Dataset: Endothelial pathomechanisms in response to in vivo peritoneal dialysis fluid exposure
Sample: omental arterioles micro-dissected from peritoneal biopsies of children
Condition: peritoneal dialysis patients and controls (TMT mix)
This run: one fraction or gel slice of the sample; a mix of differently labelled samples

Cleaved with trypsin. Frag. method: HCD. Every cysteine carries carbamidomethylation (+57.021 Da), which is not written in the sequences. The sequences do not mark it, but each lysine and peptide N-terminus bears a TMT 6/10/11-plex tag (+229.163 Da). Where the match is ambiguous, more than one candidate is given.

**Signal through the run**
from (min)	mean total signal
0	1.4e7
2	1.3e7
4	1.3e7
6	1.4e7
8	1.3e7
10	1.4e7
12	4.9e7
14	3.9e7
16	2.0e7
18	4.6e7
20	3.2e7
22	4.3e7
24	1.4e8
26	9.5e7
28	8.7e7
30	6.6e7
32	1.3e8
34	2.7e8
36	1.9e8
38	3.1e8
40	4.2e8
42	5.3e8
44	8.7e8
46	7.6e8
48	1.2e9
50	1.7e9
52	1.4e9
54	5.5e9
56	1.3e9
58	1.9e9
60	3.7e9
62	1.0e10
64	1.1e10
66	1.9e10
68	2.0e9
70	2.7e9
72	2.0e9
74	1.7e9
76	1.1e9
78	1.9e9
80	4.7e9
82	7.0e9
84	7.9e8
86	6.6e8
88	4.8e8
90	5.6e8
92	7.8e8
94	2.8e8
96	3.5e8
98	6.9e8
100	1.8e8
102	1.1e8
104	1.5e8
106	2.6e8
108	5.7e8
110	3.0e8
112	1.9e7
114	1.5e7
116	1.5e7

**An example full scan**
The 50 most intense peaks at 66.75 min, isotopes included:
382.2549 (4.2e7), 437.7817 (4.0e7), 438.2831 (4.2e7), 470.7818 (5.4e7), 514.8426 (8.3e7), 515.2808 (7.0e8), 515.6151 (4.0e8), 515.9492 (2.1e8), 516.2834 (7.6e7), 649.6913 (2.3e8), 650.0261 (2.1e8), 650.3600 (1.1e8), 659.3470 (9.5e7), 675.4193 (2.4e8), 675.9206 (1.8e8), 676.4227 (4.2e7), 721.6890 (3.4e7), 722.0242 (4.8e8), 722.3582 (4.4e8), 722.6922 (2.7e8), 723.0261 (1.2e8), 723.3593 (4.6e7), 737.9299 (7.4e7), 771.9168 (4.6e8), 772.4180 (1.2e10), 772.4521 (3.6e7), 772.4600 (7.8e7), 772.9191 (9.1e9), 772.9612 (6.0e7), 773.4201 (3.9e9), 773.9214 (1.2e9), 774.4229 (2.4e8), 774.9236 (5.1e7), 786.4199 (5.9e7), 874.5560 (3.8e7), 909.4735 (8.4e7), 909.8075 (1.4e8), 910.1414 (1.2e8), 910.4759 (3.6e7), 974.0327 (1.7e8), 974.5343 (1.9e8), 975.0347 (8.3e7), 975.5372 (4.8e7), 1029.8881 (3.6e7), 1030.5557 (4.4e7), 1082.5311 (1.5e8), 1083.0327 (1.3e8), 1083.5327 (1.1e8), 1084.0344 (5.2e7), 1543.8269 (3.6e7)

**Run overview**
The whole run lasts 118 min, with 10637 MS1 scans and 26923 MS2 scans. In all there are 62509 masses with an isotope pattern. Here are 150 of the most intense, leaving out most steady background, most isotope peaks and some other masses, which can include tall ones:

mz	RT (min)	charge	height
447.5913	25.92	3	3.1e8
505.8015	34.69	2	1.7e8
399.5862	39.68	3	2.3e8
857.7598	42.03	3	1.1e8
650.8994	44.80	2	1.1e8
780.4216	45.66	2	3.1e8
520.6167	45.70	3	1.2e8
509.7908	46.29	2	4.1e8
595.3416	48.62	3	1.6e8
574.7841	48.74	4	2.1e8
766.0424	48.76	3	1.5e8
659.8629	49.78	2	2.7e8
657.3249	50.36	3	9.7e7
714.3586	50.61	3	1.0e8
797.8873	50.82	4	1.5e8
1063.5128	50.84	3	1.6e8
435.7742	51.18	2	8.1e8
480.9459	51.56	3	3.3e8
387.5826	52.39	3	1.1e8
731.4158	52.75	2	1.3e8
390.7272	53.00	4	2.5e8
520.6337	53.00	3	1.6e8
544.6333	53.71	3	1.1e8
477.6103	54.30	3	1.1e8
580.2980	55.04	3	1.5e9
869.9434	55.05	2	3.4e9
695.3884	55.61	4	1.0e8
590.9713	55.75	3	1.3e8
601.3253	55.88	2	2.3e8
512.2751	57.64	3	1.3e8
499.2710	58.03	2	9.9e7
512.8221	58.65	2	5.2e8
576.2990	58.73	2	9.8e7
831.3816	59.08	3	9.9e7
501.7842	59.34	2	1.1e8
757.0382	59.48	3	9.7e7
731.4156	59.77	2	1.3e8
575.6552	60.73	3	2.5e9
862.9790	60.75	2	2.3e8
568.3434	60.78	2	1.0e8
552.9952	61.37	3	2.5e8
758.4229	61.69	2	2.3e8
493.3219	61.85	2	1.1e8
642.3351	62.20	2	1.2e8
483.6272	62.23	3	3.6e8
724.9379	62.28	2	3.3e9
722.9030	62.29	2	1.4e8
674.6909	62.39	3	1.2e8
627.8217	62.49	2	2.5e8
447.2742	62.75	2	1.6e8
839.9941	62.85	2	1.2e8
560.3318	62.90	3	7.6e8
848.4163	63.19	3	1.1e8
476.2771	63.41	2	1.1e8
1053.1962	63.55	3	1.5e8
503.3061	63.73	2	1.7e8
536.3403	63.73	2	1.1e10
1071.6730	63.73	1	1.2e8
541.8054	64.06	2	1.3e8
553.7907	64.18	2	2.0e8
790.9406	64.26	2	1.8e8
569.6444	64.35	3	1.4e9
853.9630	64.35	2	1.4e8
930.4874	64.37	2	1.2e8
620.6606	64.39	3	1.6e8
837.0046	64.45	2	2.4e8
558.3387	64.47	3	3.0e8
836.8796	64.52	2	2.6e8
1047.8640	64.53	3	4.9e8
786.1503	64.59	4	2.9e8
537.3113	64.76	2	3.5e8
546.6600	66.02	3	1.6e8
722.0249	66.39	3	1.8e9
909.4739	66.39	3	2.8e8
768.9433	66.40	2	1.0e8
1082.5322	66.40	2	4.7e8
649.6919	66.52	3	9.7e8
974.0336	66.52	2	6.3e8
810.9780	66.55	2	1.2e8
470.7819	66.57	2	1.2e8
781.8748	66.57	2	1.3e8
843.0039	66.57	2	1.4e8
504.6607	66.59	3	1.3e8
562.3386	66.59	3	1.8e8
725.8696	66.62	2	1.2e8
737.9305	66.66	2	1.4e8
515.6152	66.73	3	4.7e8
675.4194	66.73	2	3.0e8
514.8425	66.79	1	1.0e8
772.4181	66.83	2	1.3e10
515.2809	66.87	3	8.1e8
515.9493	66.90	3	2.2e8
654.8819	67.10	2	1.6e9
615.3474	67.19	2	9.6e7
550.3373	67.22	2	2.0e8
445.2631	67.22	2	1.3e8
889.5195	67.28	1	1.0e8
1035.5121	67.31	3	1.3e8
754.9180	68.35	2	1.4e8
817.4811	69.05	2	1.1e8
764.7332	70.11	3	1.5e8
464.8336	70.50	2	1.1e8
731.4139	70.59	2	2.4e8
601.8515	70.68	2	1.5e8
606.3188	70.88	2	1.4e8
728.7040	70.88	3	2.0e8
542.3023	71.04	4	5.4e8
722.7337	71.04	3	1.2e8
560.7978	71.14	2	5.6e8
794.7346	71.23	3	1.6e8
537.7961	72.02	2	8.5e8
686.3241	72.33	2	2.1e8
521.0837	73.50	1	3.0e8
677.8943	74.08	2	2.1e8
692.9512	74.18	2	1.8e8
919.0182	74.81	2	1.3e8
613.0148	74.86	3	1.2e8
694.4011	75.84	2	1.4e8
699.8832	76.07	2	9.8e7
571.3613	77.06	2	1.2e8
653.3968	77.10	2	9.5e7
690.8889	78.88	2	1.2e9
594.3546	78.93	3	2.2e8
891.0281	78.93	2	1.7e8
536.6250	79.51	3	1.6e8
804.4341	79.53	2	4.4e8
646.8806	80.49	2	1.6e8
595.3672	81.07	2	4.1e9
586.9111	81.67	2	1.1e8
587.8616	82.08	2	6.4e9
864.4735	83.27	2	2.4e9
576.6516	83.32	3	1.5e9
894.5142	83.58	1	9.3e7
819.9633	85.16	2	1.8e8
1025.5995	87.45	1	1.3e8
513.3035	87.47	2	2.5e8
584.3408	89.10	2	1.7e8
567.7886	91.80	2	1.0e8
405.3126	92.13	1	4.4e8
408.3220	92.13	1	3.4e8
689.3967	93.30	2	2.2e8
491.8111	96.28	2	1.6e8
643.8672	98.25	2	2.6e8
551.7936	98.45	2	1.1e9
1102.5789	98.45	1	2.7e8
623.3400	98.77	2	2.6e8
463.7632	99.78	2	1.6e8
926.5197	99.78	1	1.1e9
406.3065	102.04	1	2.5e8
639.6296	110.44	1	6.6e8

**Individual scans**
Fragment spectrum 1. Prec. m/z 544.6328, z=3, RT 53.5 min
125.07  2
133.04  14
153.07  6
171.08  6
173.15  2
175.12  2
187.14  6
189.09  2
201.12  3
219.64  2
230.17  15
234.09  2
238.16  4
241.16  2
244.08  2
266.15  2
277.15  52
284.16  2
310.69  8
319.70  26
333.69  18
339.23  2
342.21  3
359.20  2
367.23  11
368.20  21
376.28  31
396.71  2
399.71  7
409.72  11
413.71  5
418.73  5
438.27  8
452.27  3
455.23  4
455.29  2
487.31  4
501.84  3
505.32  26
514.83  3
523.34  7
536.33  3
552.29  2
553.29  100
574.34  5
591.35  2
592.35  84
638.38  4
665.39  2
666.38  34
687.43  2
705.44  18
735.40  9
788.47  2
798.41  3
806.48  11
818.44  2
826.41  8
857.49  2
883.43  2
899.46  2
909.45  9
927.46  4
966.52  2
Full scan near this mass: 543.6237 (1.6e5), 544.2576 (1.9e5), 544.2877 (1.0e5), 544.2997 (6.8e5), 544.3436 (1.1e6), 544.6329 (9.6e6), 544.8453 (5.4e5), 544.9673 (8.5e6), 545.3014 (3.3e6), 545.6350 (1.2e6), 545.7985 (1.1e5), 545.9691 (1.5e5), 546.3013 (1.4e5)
Fragment ions:
133.04,immonium C(cam)
201.12,internal-LS
219.64,b2^2+
230.17,intact tag
277.15,b3^2+
333.69,b4^2+
339.23,a1
367.23,b1
376.28,y1
413.71,b5^2+
438.27,b2
455.23,b6-18^2+
487.31,y2-18
505.32,y2
553.29,b3
574.34,y3-18
592.35,y3
638.38,a4
666.38,b4
687.43,y4-18
705.44,y4
788.47,y5-18
798.41,a5
806.48,y5
826.41,b5
899.46,a6
909.45,b6-18
927.46,b6
966.52,y6
Proposed peptide: HADICTLSEK
Match probability: 99%

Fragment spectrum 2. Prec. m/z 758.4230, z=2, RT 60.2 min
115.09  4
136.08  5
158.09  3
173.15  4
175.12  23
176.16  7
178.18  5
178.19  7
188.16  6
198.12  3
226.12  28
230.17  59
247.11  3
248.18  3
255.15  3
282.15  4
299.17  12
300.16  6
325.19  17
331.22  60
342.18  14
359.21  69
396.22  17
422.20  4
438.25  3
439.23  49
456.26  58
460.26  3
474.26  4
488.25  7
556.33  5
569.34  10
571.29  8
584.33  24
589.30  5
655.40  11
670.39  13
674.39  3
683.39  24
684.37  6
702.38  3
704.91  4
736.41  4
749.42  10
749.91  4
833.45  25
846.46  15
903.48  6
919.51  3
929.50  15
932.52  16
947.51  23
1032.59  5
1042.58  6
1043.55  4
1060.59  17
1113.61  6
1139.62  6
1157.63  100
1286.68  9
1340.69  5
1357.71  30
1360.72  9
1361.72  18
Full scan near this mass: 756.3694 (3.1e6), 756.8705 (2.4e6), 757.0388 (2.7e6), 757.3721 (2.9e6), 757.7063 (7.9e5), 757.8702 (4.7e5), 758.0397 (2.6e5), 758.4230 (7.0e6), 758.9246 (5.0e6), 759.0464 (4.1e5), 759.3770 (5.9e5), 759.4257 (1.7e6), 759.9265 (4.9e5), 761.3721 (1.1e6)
Fragment ions:
136.08,immonium Y
158.09,y1-17
175.12,y1
198.12,internal-PQ-28
226.12,internal-PQ
230.17,intact tag
282.15,internal-PPS
325.19,internal-PQV
331.22,a1
342.18,y3-17
359.21,b1
438.25,y4-18
439.23,y4-17
488.25,internal-PQVY
556.33,a3
569.34,y5
584.33,b3
589.30,internal-PQVYT
655.40,a4
670.39,y6
683.39,b4
702.38,internal-PQVYTL
749.42,precursor-18^2+
749.91,precursor-17^2+
833.45,y7
846.46,b5
919.51,a6
929.50,b6-18
932.52,y8
947.51,b6
1032.59,a7
1042.58,b7-18
1043.55,b7-17
1060.59,b7
1157.63,b8
Proposed peptide: EPQVYTLPPSR
Match probability: 99%

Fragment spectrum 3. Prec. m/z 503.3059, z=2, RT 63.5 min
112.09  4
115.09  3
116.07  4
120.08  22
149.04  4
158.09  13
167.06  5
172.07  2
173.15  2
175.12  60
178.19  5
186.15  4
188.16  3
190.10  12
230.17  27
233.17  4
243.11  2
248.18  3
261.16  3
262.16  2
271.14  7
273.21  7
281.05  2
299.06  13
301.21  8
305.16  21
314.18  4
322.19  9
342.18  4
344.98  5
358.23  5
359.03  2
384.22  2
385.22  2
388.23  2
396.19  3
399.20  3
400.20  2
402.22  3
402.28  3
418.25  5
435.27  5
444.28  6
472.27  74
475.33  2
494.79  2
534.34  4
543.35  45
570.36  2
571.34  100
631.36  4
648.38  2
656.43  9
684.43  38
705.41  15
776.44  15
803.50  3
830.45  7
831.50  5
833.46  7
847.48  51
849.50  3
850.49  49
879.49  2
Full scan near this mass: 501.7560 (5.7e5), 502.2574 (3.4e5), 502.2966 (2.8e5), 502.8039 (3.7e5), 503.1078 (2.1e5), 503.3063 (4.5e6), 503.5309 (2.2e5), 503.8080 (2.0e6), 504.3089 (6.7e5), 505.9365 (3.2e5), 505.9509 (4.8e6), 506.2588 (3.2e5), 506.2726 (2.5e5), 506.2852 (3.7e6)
Fragment ions:
112.09,immonium R-17
120.08,immonium F
158.09,y1-17
172.07,internal-GN
175.12,y1
230.17,intact tag
233.17,internal-IF-28
261.16,internal-IF
271.14,internal-GNV
273.21,a1
301.21,b1
305.16,y2-17
322.19,y2
358.23,b2
384.22,internal-GNVI
418.25,y3-17
435.27,y3
444.28,a3
472.27,b3
494.79,precursor-17^2+
534.34,y4
543.35,a4
571.34,b4
631.36,y5-17
648.38,y5
656.43,a5
684.43,b5
705.41,y6
803.50,a6
831.50,b6
Proposed peptide: AGNVIFR
Match probability: 99%

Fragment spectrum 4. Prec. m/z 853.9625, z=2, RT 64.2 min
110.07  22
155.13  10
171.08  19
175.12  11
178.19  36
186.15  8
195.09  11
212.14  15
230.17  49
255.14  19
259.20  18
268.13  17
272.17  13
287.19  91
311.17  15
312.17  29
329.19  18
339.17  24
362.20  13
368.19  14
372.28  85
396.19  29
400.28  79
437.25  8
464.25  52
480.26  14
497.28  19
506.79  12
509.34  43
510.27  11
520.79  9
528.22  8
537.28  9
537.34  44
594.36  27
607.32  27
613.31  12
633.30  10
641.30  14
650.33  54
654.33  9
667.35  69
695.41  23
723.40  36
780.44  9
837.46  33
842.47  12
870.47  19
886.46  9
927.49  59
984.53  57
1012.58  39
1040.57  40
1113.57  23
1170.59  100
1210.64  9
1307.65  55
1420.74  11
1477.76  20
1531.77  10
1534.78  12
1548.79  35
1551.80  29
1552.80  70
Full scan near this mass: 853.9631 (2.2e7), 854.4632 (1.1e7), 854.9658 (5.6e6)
Fragment ions:
110.07,immonium H
171.08,internal-P[Oxidation]G
175.12,y1
195.09,internal-HG
230.17,intact tag
255.14,y2-17
259.20,a1
268.13,internal-P[Oxidation]GP
272.17,y2
287.19,b1
312.17,y3-17
329.19,y3
339.17,internal-P[Oxidation]GPA
372.28,a2
396.19,internal-P[Oxidation]GPAG
400.28,b2
464.25,b7^2+
480.26,y5-17
497.28,y5
509.34,a3
520.79,b8^2+
537.28,y6-17
537.34,b3
594.36,b4
650.33,y7-17
654.33,y13^2+
667.35,y7
695.41,a5
723.40,b5
780.44,y8
837.46,y9
842.47,a6
870.47,b6
927.49,b7
984.53,y10
1012.58,a8
1040.57,b8
1113.57,y11
1170.59,y12
1210.64,b10
1307.65,y13
1420.74,y14
Proposed peptide: GLHGEFGLP[Oxidation]GPAGPR
Match probability: 75%

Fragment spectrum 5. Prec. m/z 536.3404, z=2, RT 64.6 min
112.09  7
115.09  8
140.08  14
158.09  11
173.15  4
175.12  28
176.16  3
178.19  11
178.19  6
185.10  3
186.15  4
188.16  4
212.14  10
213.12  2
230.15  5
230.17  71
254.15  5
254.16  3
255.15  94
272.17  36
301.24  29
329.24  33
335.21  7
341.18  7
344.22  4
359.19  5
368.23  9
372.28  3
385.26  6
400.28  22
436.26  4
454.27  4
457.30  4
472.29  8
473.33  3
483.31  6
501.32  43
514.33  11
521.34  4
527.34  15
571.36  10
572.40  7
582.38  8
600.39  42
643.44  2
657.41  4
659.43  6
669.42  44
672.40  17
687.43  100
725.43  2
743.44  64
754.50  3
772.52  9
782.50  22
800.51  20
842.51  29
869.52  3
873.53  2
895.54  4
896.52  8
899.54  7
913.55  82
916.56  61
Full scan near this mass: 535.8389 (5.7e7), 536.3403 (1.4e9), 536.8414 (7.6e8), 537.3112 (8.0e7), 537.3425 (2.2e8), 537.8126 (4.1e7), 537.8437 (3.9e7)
Fragment ions:
112.09,immonium R-17
158.09,y1-17
175.12,y1
230.17,intact tag
254.16,y2-18
255.15,y2-17
272.17,y2
301.24,a1
329.24,b1
359.19,internal-ATVS
368.23,y3-17
372.28,a2
385.26,y3
400.28,b2
472.29,y4
473.33,a3
483.31,b3-18
501.32,b3
527.34,precursor-18^2+
571.36,y5
572.40,a4
582.38,b4-18
600.39,b4
659.43,a5
669.42,b5-18
672.40,y6
687.43,b5
725.43,y7-18
743.44,y7
772.52,a6
782.50,b6-18
800.51,b6
Proposed peptide: VATVSLPR
Match probability: 99%

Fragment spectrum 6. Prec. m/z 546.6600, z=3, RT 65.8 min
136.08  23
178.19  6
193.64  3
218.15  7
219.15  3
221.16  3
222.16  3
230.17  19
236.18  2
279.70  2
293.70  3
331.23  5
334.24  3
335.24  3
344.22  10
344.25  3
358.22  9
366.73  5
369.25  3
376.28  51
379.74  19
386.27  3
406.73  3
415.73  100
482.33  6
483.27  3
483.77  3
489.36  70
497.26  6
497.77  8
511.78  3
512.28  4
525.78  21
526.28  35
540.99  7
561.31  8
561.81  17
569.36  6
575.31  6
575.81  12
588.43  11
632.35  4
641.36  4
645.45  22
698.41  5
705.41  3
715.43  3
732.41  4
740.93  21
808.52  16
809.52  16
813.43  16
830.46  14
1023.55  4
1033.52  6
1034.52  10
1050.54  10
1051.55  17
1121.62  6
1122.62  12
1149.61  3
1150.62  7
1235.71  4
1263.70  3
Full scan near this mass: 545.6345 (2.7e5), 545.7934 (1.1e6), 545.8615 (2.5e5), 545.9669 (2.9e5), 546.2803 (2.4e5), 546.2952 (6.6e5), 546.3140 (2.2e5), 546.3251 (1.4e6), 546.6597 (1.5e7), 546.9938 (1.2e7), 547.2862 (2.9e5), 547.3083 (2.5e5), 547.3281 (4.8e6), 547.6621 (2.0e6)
Fragment ions:
136.08,immonium Y
193.64,b1^2+
230.17,intact tag
293.70,b3^2+
358.22,b4^2+
376.28,y1
386.27,b1
406.73,b5-18^2+
415.73,b5^2+
482.33,b2-17
489.36,y2
497.26,b6^2+
525.78,b7^2+
561.31,y8-18^2+
569.36,b3-17
575.31,b8^2+
588.43,y3
645.45,y4
698.41,b4-17
715.43,b4
808.52,y5
809.52,y5 isotope
813.43,b5-17
830.46,b5
1033.52,b7-17
1050.54,b7
1121.62,a8
1149.61,b8
Proposed peptide: RLSEDYGVLK
Match probability: 99%

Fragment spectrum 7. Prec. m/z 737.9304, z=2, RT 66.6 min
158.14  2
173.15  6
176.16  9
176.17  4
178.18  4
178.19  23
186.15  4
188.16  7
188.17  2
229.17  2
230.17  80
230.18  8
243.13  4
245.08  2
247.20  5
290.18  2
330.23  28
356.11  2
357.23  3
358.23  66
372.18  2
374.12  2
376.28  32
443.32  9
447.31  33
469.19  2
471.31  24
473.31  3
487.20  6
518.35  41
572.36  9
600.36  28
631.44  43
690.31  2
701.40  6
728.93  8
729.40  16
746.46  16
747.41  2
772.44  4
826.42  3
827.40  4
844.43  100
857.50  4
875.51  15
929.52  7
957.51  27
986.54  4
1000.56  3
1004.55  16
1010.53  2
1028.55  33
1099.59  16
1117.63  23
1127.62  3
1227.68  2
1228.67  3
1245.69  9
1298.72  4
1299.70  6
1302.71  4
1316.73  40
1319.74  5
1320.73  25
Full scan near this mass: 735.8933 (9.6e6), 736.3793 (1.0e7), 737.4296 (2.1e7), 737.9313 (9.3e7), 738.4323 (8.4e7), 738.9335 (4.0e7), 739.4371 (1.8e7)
Fragment ions:
230.17,intact tag
243.13,internal-LE
245.08,internal-ED
330.23,a1
356.11,internal-EED-18
358.23,b1
372.18,internal-LEE
374.12,internal-EED
376.28,y1
443.32,a2
447.31,y2
471.31,b2
487.20,internal-LEED
518.35,y3
572.36,a3
600.36,b3
631.44,y4
701.40,a4
728.93,precursor-18^2+
729.40,b4
746.46,y5
826.42,b5-18
827.40,b5-17
844.43,b5
857.50,y6-18
875.51,y6
929.52,a6
957.51,b6
986.54,y7-18
1000.56,a7
1004.55,y7
1010.53,b7-18
1028.55,b7
1099.59,b8
1117.63,y8
Proposed peptide: QLEEDIAAK
Match probability: 99%

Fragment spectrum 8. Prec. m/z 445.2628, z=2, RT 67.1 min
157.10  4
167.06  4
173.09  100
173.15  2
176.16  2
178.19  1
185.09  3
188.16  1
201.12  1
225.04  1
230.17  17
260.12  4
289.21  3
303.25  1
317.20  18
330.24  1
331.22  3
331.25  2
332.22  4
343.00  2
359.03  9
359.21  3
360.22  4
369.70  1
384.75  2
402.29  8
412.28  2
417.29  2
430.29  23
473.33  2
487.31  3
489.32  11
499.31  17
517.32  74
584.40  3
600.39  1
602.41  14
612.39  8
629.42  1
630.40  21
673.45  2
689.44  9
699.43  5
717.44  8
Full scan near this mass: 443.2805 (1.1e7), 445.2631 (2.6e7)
Fragment ions:
157.10,internal-SP-28
173.09,y2
185.09,internal-SP
201.12,internal-LS
230.17,intact tag
260.12,y3
289.21,a1
317.20,b1
402.29,a2
412.28,b2-18
430.29,b2
489.32,a3
499.31,b3-18
517.32,b3
602.41,a4
612.39,b4-18
630.40,b4
689.44,a5
699.43,b5-18
717.44,b5
Proposed peptide: SLSLSPG
Match probability: 95%

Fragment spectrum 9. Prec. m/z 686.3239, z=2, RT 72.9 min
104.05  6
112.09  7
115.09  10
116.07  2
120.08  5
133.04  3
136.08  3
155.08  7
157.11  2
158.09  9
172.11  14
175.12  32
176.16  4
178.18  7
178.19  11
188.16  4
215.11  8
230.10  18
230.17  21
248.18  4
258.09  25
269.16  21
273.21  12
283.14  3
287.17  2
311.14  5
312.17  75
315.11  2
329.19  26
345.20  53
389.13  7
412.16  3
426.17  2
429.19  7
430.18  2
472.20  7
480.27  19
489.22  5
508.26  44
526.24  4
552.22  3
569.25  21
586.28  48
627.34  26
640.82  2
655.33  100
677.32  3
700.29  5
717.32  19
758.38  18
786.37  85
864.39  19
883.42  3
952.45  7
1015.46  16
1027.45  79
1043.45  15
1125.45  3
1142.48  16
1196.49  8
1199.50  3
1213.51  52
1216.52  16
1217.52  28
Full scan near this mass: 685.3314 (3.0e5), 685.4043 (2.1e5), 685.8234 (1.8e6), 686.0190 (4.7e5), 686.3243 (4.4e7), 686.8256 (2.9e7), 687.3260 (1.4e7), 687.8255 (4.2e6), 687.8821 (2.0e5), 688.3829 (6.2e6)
Fragment ions:
104.05,immonium M
112.09,immonium R-17
120.08,immonium F
133.04,immonium C(cam)
136.08,immonium Y
155.08,internal-PG
157.11,y1-18
158.09,y1-17
175.12,y1
215.11,y2-17
230.10,internal-PC-28
230.17,intact tag
258.09,internal-PC
283.14,internal-YF-28
311.14,internal-YF
312.17,y3-17
315.11,internal-CPG
329.19,y3
345.20,b1
389.13,internal-MPC
412.16,internal-PCPG
472.20,y4-17
480.27,a2
489.22,y4
508.26,b2
569.25,y5-17
586.28,y5
627.34,a3
655.33,b3
677.32,precursor-18^2+
700.29,y6-17
717.32,y6
758.38,a4
786.37,b4
864.39,y7
883.42,b5
1015.46,a6
1027.45,y8
1043.45,b6
Proposed peptide: DYFMPCPGR
Match probability: 99%

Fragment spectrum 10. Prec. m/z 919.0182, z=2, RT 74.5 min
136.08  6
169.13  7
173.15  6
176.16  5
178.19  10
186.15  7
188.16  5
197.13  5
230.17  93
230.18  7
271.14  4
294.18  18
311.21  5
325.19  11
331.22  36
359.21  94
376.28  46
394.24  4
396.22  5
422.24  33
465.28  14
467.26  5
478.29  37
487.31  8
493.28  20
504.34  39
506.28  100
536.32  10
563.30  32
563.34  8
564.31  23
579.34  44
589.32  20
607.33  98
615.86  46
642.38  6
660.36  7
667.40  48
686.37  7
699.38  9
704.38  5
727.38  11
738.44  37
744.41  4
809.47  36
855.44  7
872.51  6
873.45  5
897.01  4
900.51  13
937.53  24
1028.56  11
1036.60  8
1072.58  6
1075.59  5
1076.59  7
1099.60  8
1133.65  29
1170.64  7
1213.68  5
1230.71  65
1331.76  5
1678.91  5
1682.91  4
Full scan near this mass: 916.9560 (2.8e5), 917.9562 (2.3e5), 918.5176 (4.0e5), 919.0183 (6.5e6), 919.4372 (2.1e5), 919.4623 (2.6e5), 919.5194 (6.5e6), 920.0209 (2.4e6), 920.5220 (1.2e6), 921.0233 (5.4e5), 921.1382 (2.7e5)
Fragment ions:
136.08,immonium Y
169.13,internal-PV-28
197.13,internal-PV
230.17,intact tag
271.14,internal-QAA
294.18,internal-PPV
325.19,internal-PVQ
331.22,a1
359.21,b1
376.28,y1
396.22,internal-PVQA
422.24,internal-PPVQ
467.26,internal-PVQAA
478.29,a2
487.31,y2-17
493.28,internal-PPVQA
504.34,y2
506.28,b2
564.31,internal-PPVQAA
579.34,a3
589.32,b3-18
607.33,b3
615.86,y9^2+
667.40,y3
686.37,b4-18
704.38,b4
738.44,y4
809.47,y5
872.51,a6
900.51,b6
937.53,y6
1028.56,b7
1036.60,y7
1099.60,b8
1133.65,y8
1170.64,b9
1213.68,y9-17
1230.71,y9
1331.76,y10
Proposed peptide: EFTPPVQAAYQK
Match probability: 99%

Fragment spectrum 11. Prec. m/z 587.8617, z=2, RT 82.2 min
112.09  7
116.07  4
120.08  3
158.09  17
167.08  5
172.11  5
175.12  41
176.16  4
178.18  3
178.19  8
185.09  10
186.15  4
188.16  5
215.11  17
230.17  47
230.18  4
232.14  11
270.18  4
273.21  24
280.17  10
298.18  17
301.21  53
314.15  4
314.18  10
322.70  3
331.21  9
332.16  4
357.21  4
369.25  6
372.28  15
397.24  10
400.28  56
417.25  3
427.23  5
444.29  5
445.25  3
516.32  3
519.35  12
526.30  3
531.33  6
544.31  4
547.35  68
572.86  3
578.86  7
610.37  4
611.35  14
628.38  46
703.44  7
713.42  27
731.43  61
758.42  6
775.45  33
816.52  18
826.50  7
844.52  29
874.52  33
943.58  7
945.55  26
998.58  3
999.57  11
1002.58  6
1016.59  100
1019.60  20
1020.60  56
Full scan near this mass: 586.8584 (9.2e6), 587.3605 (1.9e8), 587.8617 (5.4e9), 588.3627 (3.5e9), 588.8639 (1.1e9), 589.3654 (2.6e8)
Fragment ions:
112.09,immonium R-17
158.09,y1-17
175.12,y1
230.17,intact tag
270.18,internal-LGV
314.18,y3-17
331.21,y3
444.29,y4
578.86,precursor-18^2+
703.44,a5
713.42,b5-18
731.43,b5
816.52,a6
826.50,b6-18
844.52,b6
Proposed peptide: LMGSILGVR
Match probability: 50%
Competing matches: LMGSILVGR (20%); LGMSILGVR (5%)
Two adjacent residues could be the other way round.

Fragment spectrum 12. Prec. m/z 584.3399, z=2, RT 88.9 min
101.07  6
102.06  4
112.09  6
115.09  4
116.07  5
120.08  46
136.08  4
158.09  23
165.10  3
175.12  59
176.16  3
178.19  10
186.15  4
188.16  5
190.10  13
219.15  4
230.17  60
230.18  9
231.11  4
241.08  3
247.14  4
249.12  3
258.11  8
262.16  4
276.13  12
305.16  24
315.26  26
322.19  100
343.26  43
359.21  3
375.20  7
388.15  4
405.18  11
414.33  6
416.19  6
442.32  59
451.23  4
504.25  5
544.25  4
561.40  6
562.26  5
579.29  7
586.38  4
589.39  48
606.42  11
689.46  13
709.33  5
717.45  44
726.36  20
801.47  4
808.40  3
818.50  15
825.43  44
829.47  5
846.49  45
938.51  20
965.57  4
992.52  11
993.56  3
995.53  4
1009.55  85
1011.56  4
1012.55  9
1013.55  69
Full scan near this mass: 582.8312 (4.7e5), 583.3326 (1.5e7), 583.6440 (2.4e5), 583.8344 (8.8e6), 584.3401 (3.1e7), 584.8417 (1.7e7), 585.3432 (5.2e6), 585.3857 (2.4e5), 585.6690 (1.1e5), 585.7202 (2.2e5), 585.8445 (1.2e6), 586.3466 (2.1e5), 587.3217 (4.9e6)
Fragment ions:
101.07,immonium Q
102.06,immonium E
112.09,immonium R-17
120.08,immonium F
158.09,y1-17
175.12,y1
219.15,internal-VF-28
230.17,intact tag
247.14,internal-VF
258.11,internal-QE
276.13,internal-FQ
305.16,y2-17
315.26,a1
322.19,y2
343.26,b1
375.20,internal-VFQ
405.18,internal-FQE
414.33,a2
442.32,b2
451.23,y3
504.25,internal-VFQE
561.40,a3
562.26,y4-17
579.29,y4
589.39,b3
689.46,a4
709.33,y5-17
717.45,b4
726.36,y5
808.40,y6-17
818.50,a5
825.43,y6
829.47,b5-17
846.49,b5
965.57,a6
993.56,b6
Proposed peptide: IVFQEFR
Match probability: 99%

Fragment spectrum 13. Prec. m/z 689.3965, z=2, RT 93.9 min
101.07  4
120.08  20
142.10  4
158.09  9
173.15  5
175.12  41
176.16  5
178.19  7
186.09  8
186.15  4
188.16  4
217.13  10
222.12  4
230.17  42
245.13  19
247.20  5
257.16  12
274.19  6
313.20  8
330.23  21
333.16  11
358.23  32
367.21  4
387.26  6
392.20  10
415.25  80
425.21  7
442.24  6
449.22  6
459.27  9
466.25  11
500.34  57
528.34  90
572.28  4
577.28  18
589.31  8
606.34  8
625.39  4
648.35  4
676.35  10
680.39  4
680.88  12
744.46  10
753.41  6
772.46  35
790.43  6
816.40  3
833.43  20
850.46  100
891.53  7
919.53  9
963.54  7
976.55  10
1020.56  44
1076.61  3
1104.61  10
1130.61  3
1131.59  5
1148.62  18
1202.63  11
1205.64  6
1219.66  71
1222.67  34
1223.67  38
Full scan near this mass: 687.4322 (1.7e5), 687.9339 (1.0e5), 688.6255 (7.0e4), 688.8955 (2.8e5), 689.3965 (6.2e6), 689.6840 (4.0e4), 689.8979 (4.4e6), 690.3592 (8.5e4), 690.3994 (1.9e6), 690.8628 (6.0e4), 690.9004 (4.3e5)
Fragment ions:
101.07,immonium Q
120.08,immonium F
158.09,y1-17
175.12,y1
186.09,internal-GQ
217.13,internal-PF-28
230.17,intact tag
245.13,internal-PF
257.16,y2-17
274.19,y2
330.23,a1
333.16,internal-FGQ
358.23,b1
387.26,a2
392.20,internal-PFF
415.25,b2
442.24,y4-17
449.22,internal-PFFG
459.27,y4
500.34,a3
528.34,b3
577.28,internal-PFFGQ
589.31,y5-17
606.34,y5
625.39,b4
676.35,internal-PFFGQV
680.39,precursor-18^2+
680.88,precursor-17^2+
744.46,a5
753.41,y6
772.46,b5
833.43,y7-17
850.46,y7
891.53,a6
919.53,b6
963.54,y8
976.55,b7
1020.56,y9
1076.61,a8
1104.61,b8
Proposed peptide: QGIPFFGQVR
Match probability: 99%

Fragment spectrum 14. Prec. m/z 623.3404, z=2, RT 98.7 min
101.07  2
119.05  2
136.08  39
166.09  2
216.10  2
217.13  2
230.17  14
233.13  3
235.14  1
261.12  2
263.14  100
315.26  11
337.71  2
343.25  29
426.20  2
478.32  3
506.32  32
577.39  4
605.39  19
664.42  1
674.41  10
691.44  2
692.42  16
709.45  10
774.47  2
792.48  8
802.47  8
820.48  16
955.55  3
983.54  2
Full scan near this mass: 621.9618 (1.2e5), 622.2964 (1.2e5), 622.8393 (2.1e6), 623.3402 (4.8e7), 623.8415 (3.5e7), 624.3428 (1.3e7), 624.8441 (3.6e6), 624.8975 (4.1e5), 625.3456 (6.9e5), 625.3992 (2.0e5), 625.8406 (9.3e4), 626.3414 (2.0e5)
Fragment ions:
101.07,immonium Q
136.08,immonium Y
166.09,y1
216.10,internal-SQ
230.17,intact tag
233.13,internal-YP-28
261.12,internal-YP
263.14,y2
315.26,a1
343.25,b1
426.20,y3
478.32,a2
506.32,b2
577.39,a3
605.39,b3
664.42,a4
674.41,b4-18
692.42,b4
792.48,a5
802.47,b5-18
820.48,b5
955.55,a6
983.54,b6
Proposed peptide: IYVSQYPF
Match probability: 99%

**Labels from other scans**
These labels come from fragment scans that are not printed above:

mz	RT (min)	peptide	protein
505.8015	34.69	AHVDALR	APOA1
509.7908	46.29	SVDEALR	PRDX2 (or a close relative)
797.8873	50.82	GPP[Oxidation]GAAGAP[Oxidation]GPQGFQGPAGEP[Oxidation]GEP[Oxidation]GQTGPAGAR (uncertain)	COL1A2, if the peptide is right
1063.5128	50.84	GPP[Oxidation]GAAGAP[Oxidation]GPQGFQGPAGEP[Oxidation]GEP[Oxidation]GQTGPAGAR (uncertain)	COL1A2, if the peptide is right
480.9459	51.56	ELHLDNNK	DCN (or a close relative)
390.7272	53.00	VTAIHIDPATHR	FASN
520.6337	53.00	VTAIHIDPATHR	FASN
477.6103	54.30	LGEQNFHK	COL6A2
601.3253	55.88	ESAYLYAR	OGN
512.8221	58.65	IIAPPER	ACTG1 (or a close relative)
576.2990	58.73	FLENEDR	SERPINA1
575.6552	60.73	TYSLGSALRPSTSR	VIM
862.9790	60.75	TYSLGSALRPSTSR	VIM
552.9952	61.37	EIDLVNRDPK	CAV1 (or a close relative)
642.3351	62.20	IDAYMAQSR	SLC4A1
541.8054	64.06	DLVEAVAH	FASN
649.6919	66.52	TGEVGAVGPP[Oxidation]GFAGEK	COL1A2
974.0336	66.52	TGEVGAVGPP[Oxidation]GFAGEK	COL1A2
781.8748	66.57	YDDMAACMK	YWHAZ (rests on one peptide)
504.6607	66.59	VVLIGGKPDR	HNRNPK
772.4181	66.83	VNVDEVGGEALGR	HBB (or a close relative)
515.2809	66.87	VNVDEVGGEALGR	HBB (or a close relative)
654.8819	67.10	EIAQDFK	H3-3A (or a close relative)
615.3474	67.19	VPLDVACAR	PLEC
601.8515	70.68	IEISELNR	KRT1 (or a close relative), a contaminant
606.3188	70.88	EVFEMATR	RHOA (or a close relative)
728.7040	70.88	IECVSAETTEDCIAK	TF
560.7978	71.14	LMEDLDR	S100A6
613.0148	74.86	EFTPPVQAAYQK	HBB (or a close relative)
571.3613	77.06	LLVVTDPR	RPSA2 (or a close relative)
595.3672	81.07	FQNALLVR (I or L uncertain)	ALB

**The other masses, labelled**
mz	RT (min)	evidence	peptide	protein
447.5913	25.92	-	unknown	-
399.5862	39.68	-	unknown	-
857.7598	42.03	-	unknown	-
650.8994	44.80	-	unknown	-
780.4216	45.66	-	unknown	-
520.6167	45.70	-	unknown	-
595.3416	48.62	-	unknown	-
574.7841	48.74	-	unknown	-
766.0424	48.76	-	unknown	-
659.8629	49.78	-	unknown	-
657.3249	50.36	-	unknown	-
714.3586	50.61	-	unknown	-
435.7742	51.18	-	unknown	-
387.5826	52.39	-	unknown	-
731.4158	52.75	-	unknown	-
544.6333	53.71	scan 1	HADICTLSEK	ALB
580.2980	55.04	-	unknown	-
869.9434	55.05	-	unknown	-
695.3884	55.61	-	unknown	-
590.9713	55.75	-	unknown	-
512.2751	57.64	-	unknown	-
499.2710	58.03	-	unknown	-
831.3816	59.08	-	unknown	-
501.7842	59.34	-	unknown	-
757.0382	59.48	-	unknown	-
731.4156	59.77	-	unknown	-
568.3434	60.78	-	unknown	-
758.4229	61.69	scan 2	EPQVYTLPPSR	IGHG3 (or a close relative)
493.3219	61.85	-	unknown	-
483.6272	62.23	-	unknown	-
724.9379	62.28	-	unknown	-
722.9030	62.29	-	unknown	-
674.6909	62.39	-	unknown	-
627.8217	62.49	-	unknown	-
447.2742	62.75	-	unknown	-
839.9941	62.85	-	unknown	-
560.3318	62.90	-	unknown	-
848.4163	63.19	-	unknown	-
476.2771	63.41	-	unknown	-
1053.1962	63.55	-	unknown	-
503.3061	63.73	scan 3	AGNVIFR	OXCT1
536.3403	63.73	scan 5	VATVSLPR	Trypsin (P00761) of Sus scrofa, a contaminant
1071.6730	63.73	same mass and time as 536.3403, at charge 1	VATVSLPR	Trypsin (P00761) of Sus scrofa, a contaminant
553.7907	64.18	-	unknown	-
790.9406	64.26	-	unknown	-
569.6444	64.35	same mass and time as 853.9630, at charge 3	GLHGEFGLP[Oxidation]GPAGPR (uncertain)	COL1A2, if the peptide is right
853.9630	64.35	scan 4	GLHGEFGLP[Oxidation]GPAGPR (uncertain)	COL1A2, if the peptide is right
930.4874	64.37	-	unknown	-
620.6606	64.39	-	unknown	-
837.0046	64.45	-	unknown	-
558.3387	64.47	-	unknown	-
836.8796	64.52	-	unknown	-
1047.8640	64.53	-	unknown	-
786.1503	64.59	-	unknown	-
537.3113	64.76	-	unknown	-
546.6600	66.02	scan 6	RLSEDYGVLK	PRDX2
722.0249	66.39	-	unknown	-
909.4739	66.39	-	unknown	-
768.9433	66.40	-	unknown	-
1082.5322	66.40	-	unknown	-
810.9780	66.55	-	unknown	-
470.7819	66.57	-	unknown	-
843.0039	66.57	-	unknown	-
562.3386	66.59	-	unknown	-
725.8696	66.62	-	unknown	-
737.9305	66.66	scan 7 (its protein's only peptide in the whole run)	QLEEDIAAK	TPM1 (rests on one peptide)
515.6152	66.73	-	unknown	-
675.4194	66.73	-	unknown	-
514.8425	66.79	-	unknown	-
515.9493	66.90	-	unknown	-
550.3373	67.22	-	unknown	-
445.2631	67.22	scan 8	SLSLSPG	Immunoglobulin gamma-1 heavy chain (P0DOX5) (or a close relative)
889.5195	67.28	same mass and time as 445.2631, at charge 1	SLSLSPG	Immunoglobulin gamma-1 heavy chain (P0DOX5) (or a close relative)
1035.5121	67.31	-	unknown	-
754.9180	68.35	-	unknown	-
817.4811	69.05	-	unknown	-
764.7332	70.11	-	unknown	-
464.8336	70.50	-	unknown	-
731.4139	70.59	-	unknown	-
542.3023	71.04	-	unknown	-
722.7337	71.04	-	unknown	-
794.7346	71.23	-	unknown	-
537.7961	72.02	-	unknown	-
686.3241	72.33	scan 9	DYFMPCPGR	HPX
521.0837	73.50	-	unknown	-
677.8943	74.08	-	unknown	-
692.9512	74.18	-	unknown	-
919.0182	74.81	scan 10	EFTPPVQAAYQK	HBB (or a close relative)
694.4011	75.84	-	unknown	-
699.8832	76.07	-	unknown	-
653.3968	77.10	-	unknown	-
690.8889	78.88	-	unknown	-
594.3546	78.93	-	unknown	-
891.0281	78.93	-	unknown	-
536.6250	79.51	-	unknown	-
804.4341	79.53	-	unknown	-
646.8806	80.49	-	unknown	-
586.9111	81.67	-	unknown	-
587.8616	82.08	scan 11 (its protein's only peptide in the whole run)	LMGSILGVR (only a guess)	TRIP11, if the peptide is right (rests on one peptide)
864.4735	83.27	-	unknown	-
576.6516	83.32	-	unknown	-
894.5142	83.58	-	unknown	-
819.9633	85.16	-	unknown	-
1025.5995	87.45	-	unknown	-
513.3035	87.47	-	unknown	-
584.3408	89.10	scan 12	IVFQEFR	MYH11 (or a close relative)
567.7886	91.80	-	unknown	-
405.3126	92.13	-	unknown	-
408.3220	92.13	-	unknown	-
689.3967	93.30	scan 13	QGIPFFGQVR	A2M
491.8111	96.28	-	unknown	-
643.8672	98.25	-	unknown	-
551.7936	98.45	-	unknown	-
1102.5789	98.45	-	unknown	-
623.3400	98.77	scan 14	IYVSQYPF	FBLN5
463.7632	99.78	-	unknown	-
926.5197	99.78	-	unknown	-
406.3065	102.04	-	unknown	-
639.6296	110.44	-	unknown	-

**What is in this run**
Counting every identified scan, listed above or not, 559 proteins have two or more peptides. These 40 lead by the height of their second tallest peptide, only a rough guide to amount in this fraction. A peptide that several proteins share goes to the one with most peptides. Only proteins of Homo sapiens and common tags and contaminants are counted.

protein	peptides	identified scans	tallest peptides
Albumin (ALB, P02768)	25	57	4.1e9 1.2e9 1.1e8
Collagen alpha-2(I) chain (COL1A2, P08123)	17	39	1.4e9 9.7e8 1.6e8
Peroxiredoxin-2 (PRDX2, P32119)	3	8	4.1e8 1.6e8 2.1e7
Hemoglobin subunit beta (HBB, P68871)	6	63	1.3e10 1.3e8 6.7e6
Fatty acid synthase (FASN, P49327)	19	31	2.5e8 1.3e8 8.6e7
Keratin, type II cytoskeletal 1 (KRT1, P04264), a common contaminant	6	9	1.5e8 8.8e7 6.6e6
Collagen alpha-3(VI) chain (COL6A3, P12111)	23	35	8.9e7 7.8e7 7.2e7
Apolipoprotein A-I (APOA1, P02647)	5	10	1.7e8 6.4e7 6.0e7
Myosin regulatory light polypeptide 9 (MYL9, P24844)	3	7	8.0e7 6.2e7 9.5e5
Alpha-actinin-1 (ACTN1, P12814)	10	22	5.7e7 5.6e7 2.5e7
Complement C3 (C3, P01024)	12	17	5.9e7 5.5e7 3.3e7
Mimecan (OGN, P20774)	3	4	2.3e8 5.3e7 4.2e6
Collagen alpha-1(I) chain (COL1A1, P02452)	12	30	8.6e7 4.9e7 3.9e7
3-ketoacyl-CoA thiolase, mitochondrial (ACAA2, P42765)	5	7	6.3e7 4.9e7 5.5e6
Myosin-11 (MYH11, P35749)	16	22	1.7e8 4.8e7 4.0e7
Band 3 anion transport protein (SLC4A1, P02730)	3	11	1.2e8 4.7e7 3.4e7
Catalase (CAT, P04040)	5	8	6.6e7 4.7e7 5.8e5
Serotransferrin (TF, P02787)	11	26	2.0e8 4.6e7 1.6e7
Keratin, type I cytoskeletal 10 (KRT10, P13645), a common contaminant	6	7	5.4e7 4.0e7 3.6e6
Laminin subunit beta-2 (LAMB2, P55268)	6	9	4.3e7 3.4e7 1.7e7
Plectin (PLEC, Q15149)	22	27	9.6e7 3.2e7 3.1e7
Protein S100-A6 (S100A6, P06703)	2	12	5.6e8 3.2e7
T-complex protein 1 subunit zeta (CCT6A, P40227)	3	4	5.0e7 3.2e7 2.2e6
Basement membrane-specific heparan sulfate proteoglycan core protein (HSPG2, P98160)	25	38	4.1e7 3.1e7 1.4e7
Annexin A2 (ANXA2, P07355)	6	10	4.6e8 3.1e7 2.2e7
ATP synthase F(1) complex subunit alpha, mitochondrial (ATP5F1A, P25705)	3	4	6.1e7 3.0e7 2.8e7
Vimentin (VIM, P08670)	19	31	2.5e9 2.9e7 1.7e7
Fibrillin-1 (FBN1, P35555)	20	29	7.7e7 2.9e7 5.8e6
Hemopexin (HPX, P02790)	3	14	2.1e8 2.9e7 1.5e7
Alpha-2-macroglobulin (A2M, P01023)	8	13	2.2e8 2.9e7 2.4e7
Tenascin-X (TNXB, P22105)	12	16	5.2e7 2.8e7 6.1e6
Decorin (DCN, P07585)	5	8	3.3e8 2.8e7 7.4e6
Amine oxidase [flavin-containing] A (MAOA, P21397)	2	2	3.3e7 2.8e7
Laminin subunit gamma-1 (LAMC1, P11047)	14	19	6.9e7 2.6e7 9.7e6
Actin, cytoplasmic 2 (ACTG1, P63261) (or a close relative)	11	24	5.2e8 2.4e7 1.5e7
Aconitate hydratase, mitochondrial (ACO2, Q99798)	5	9	8.7e7 2.4e7 9.2e6
Annexin A5 (ANXA5, P08758)	3	4	3.9e7 2.4e7 1.2e6
Neuroblast differentiation-associated protein AHNAK (AHNAK, Q09666)	10	17	3.5e7 2.3e7 2.2e7
Keratin, type I cytoskeletal 19 (KRT19, P08727)	8	14	2.6e7 2.2e7 1.6e7
Laminin subunit beta-1 (LAMB1, P07942)	5	5	2.3e7 2.2e7 4.7e6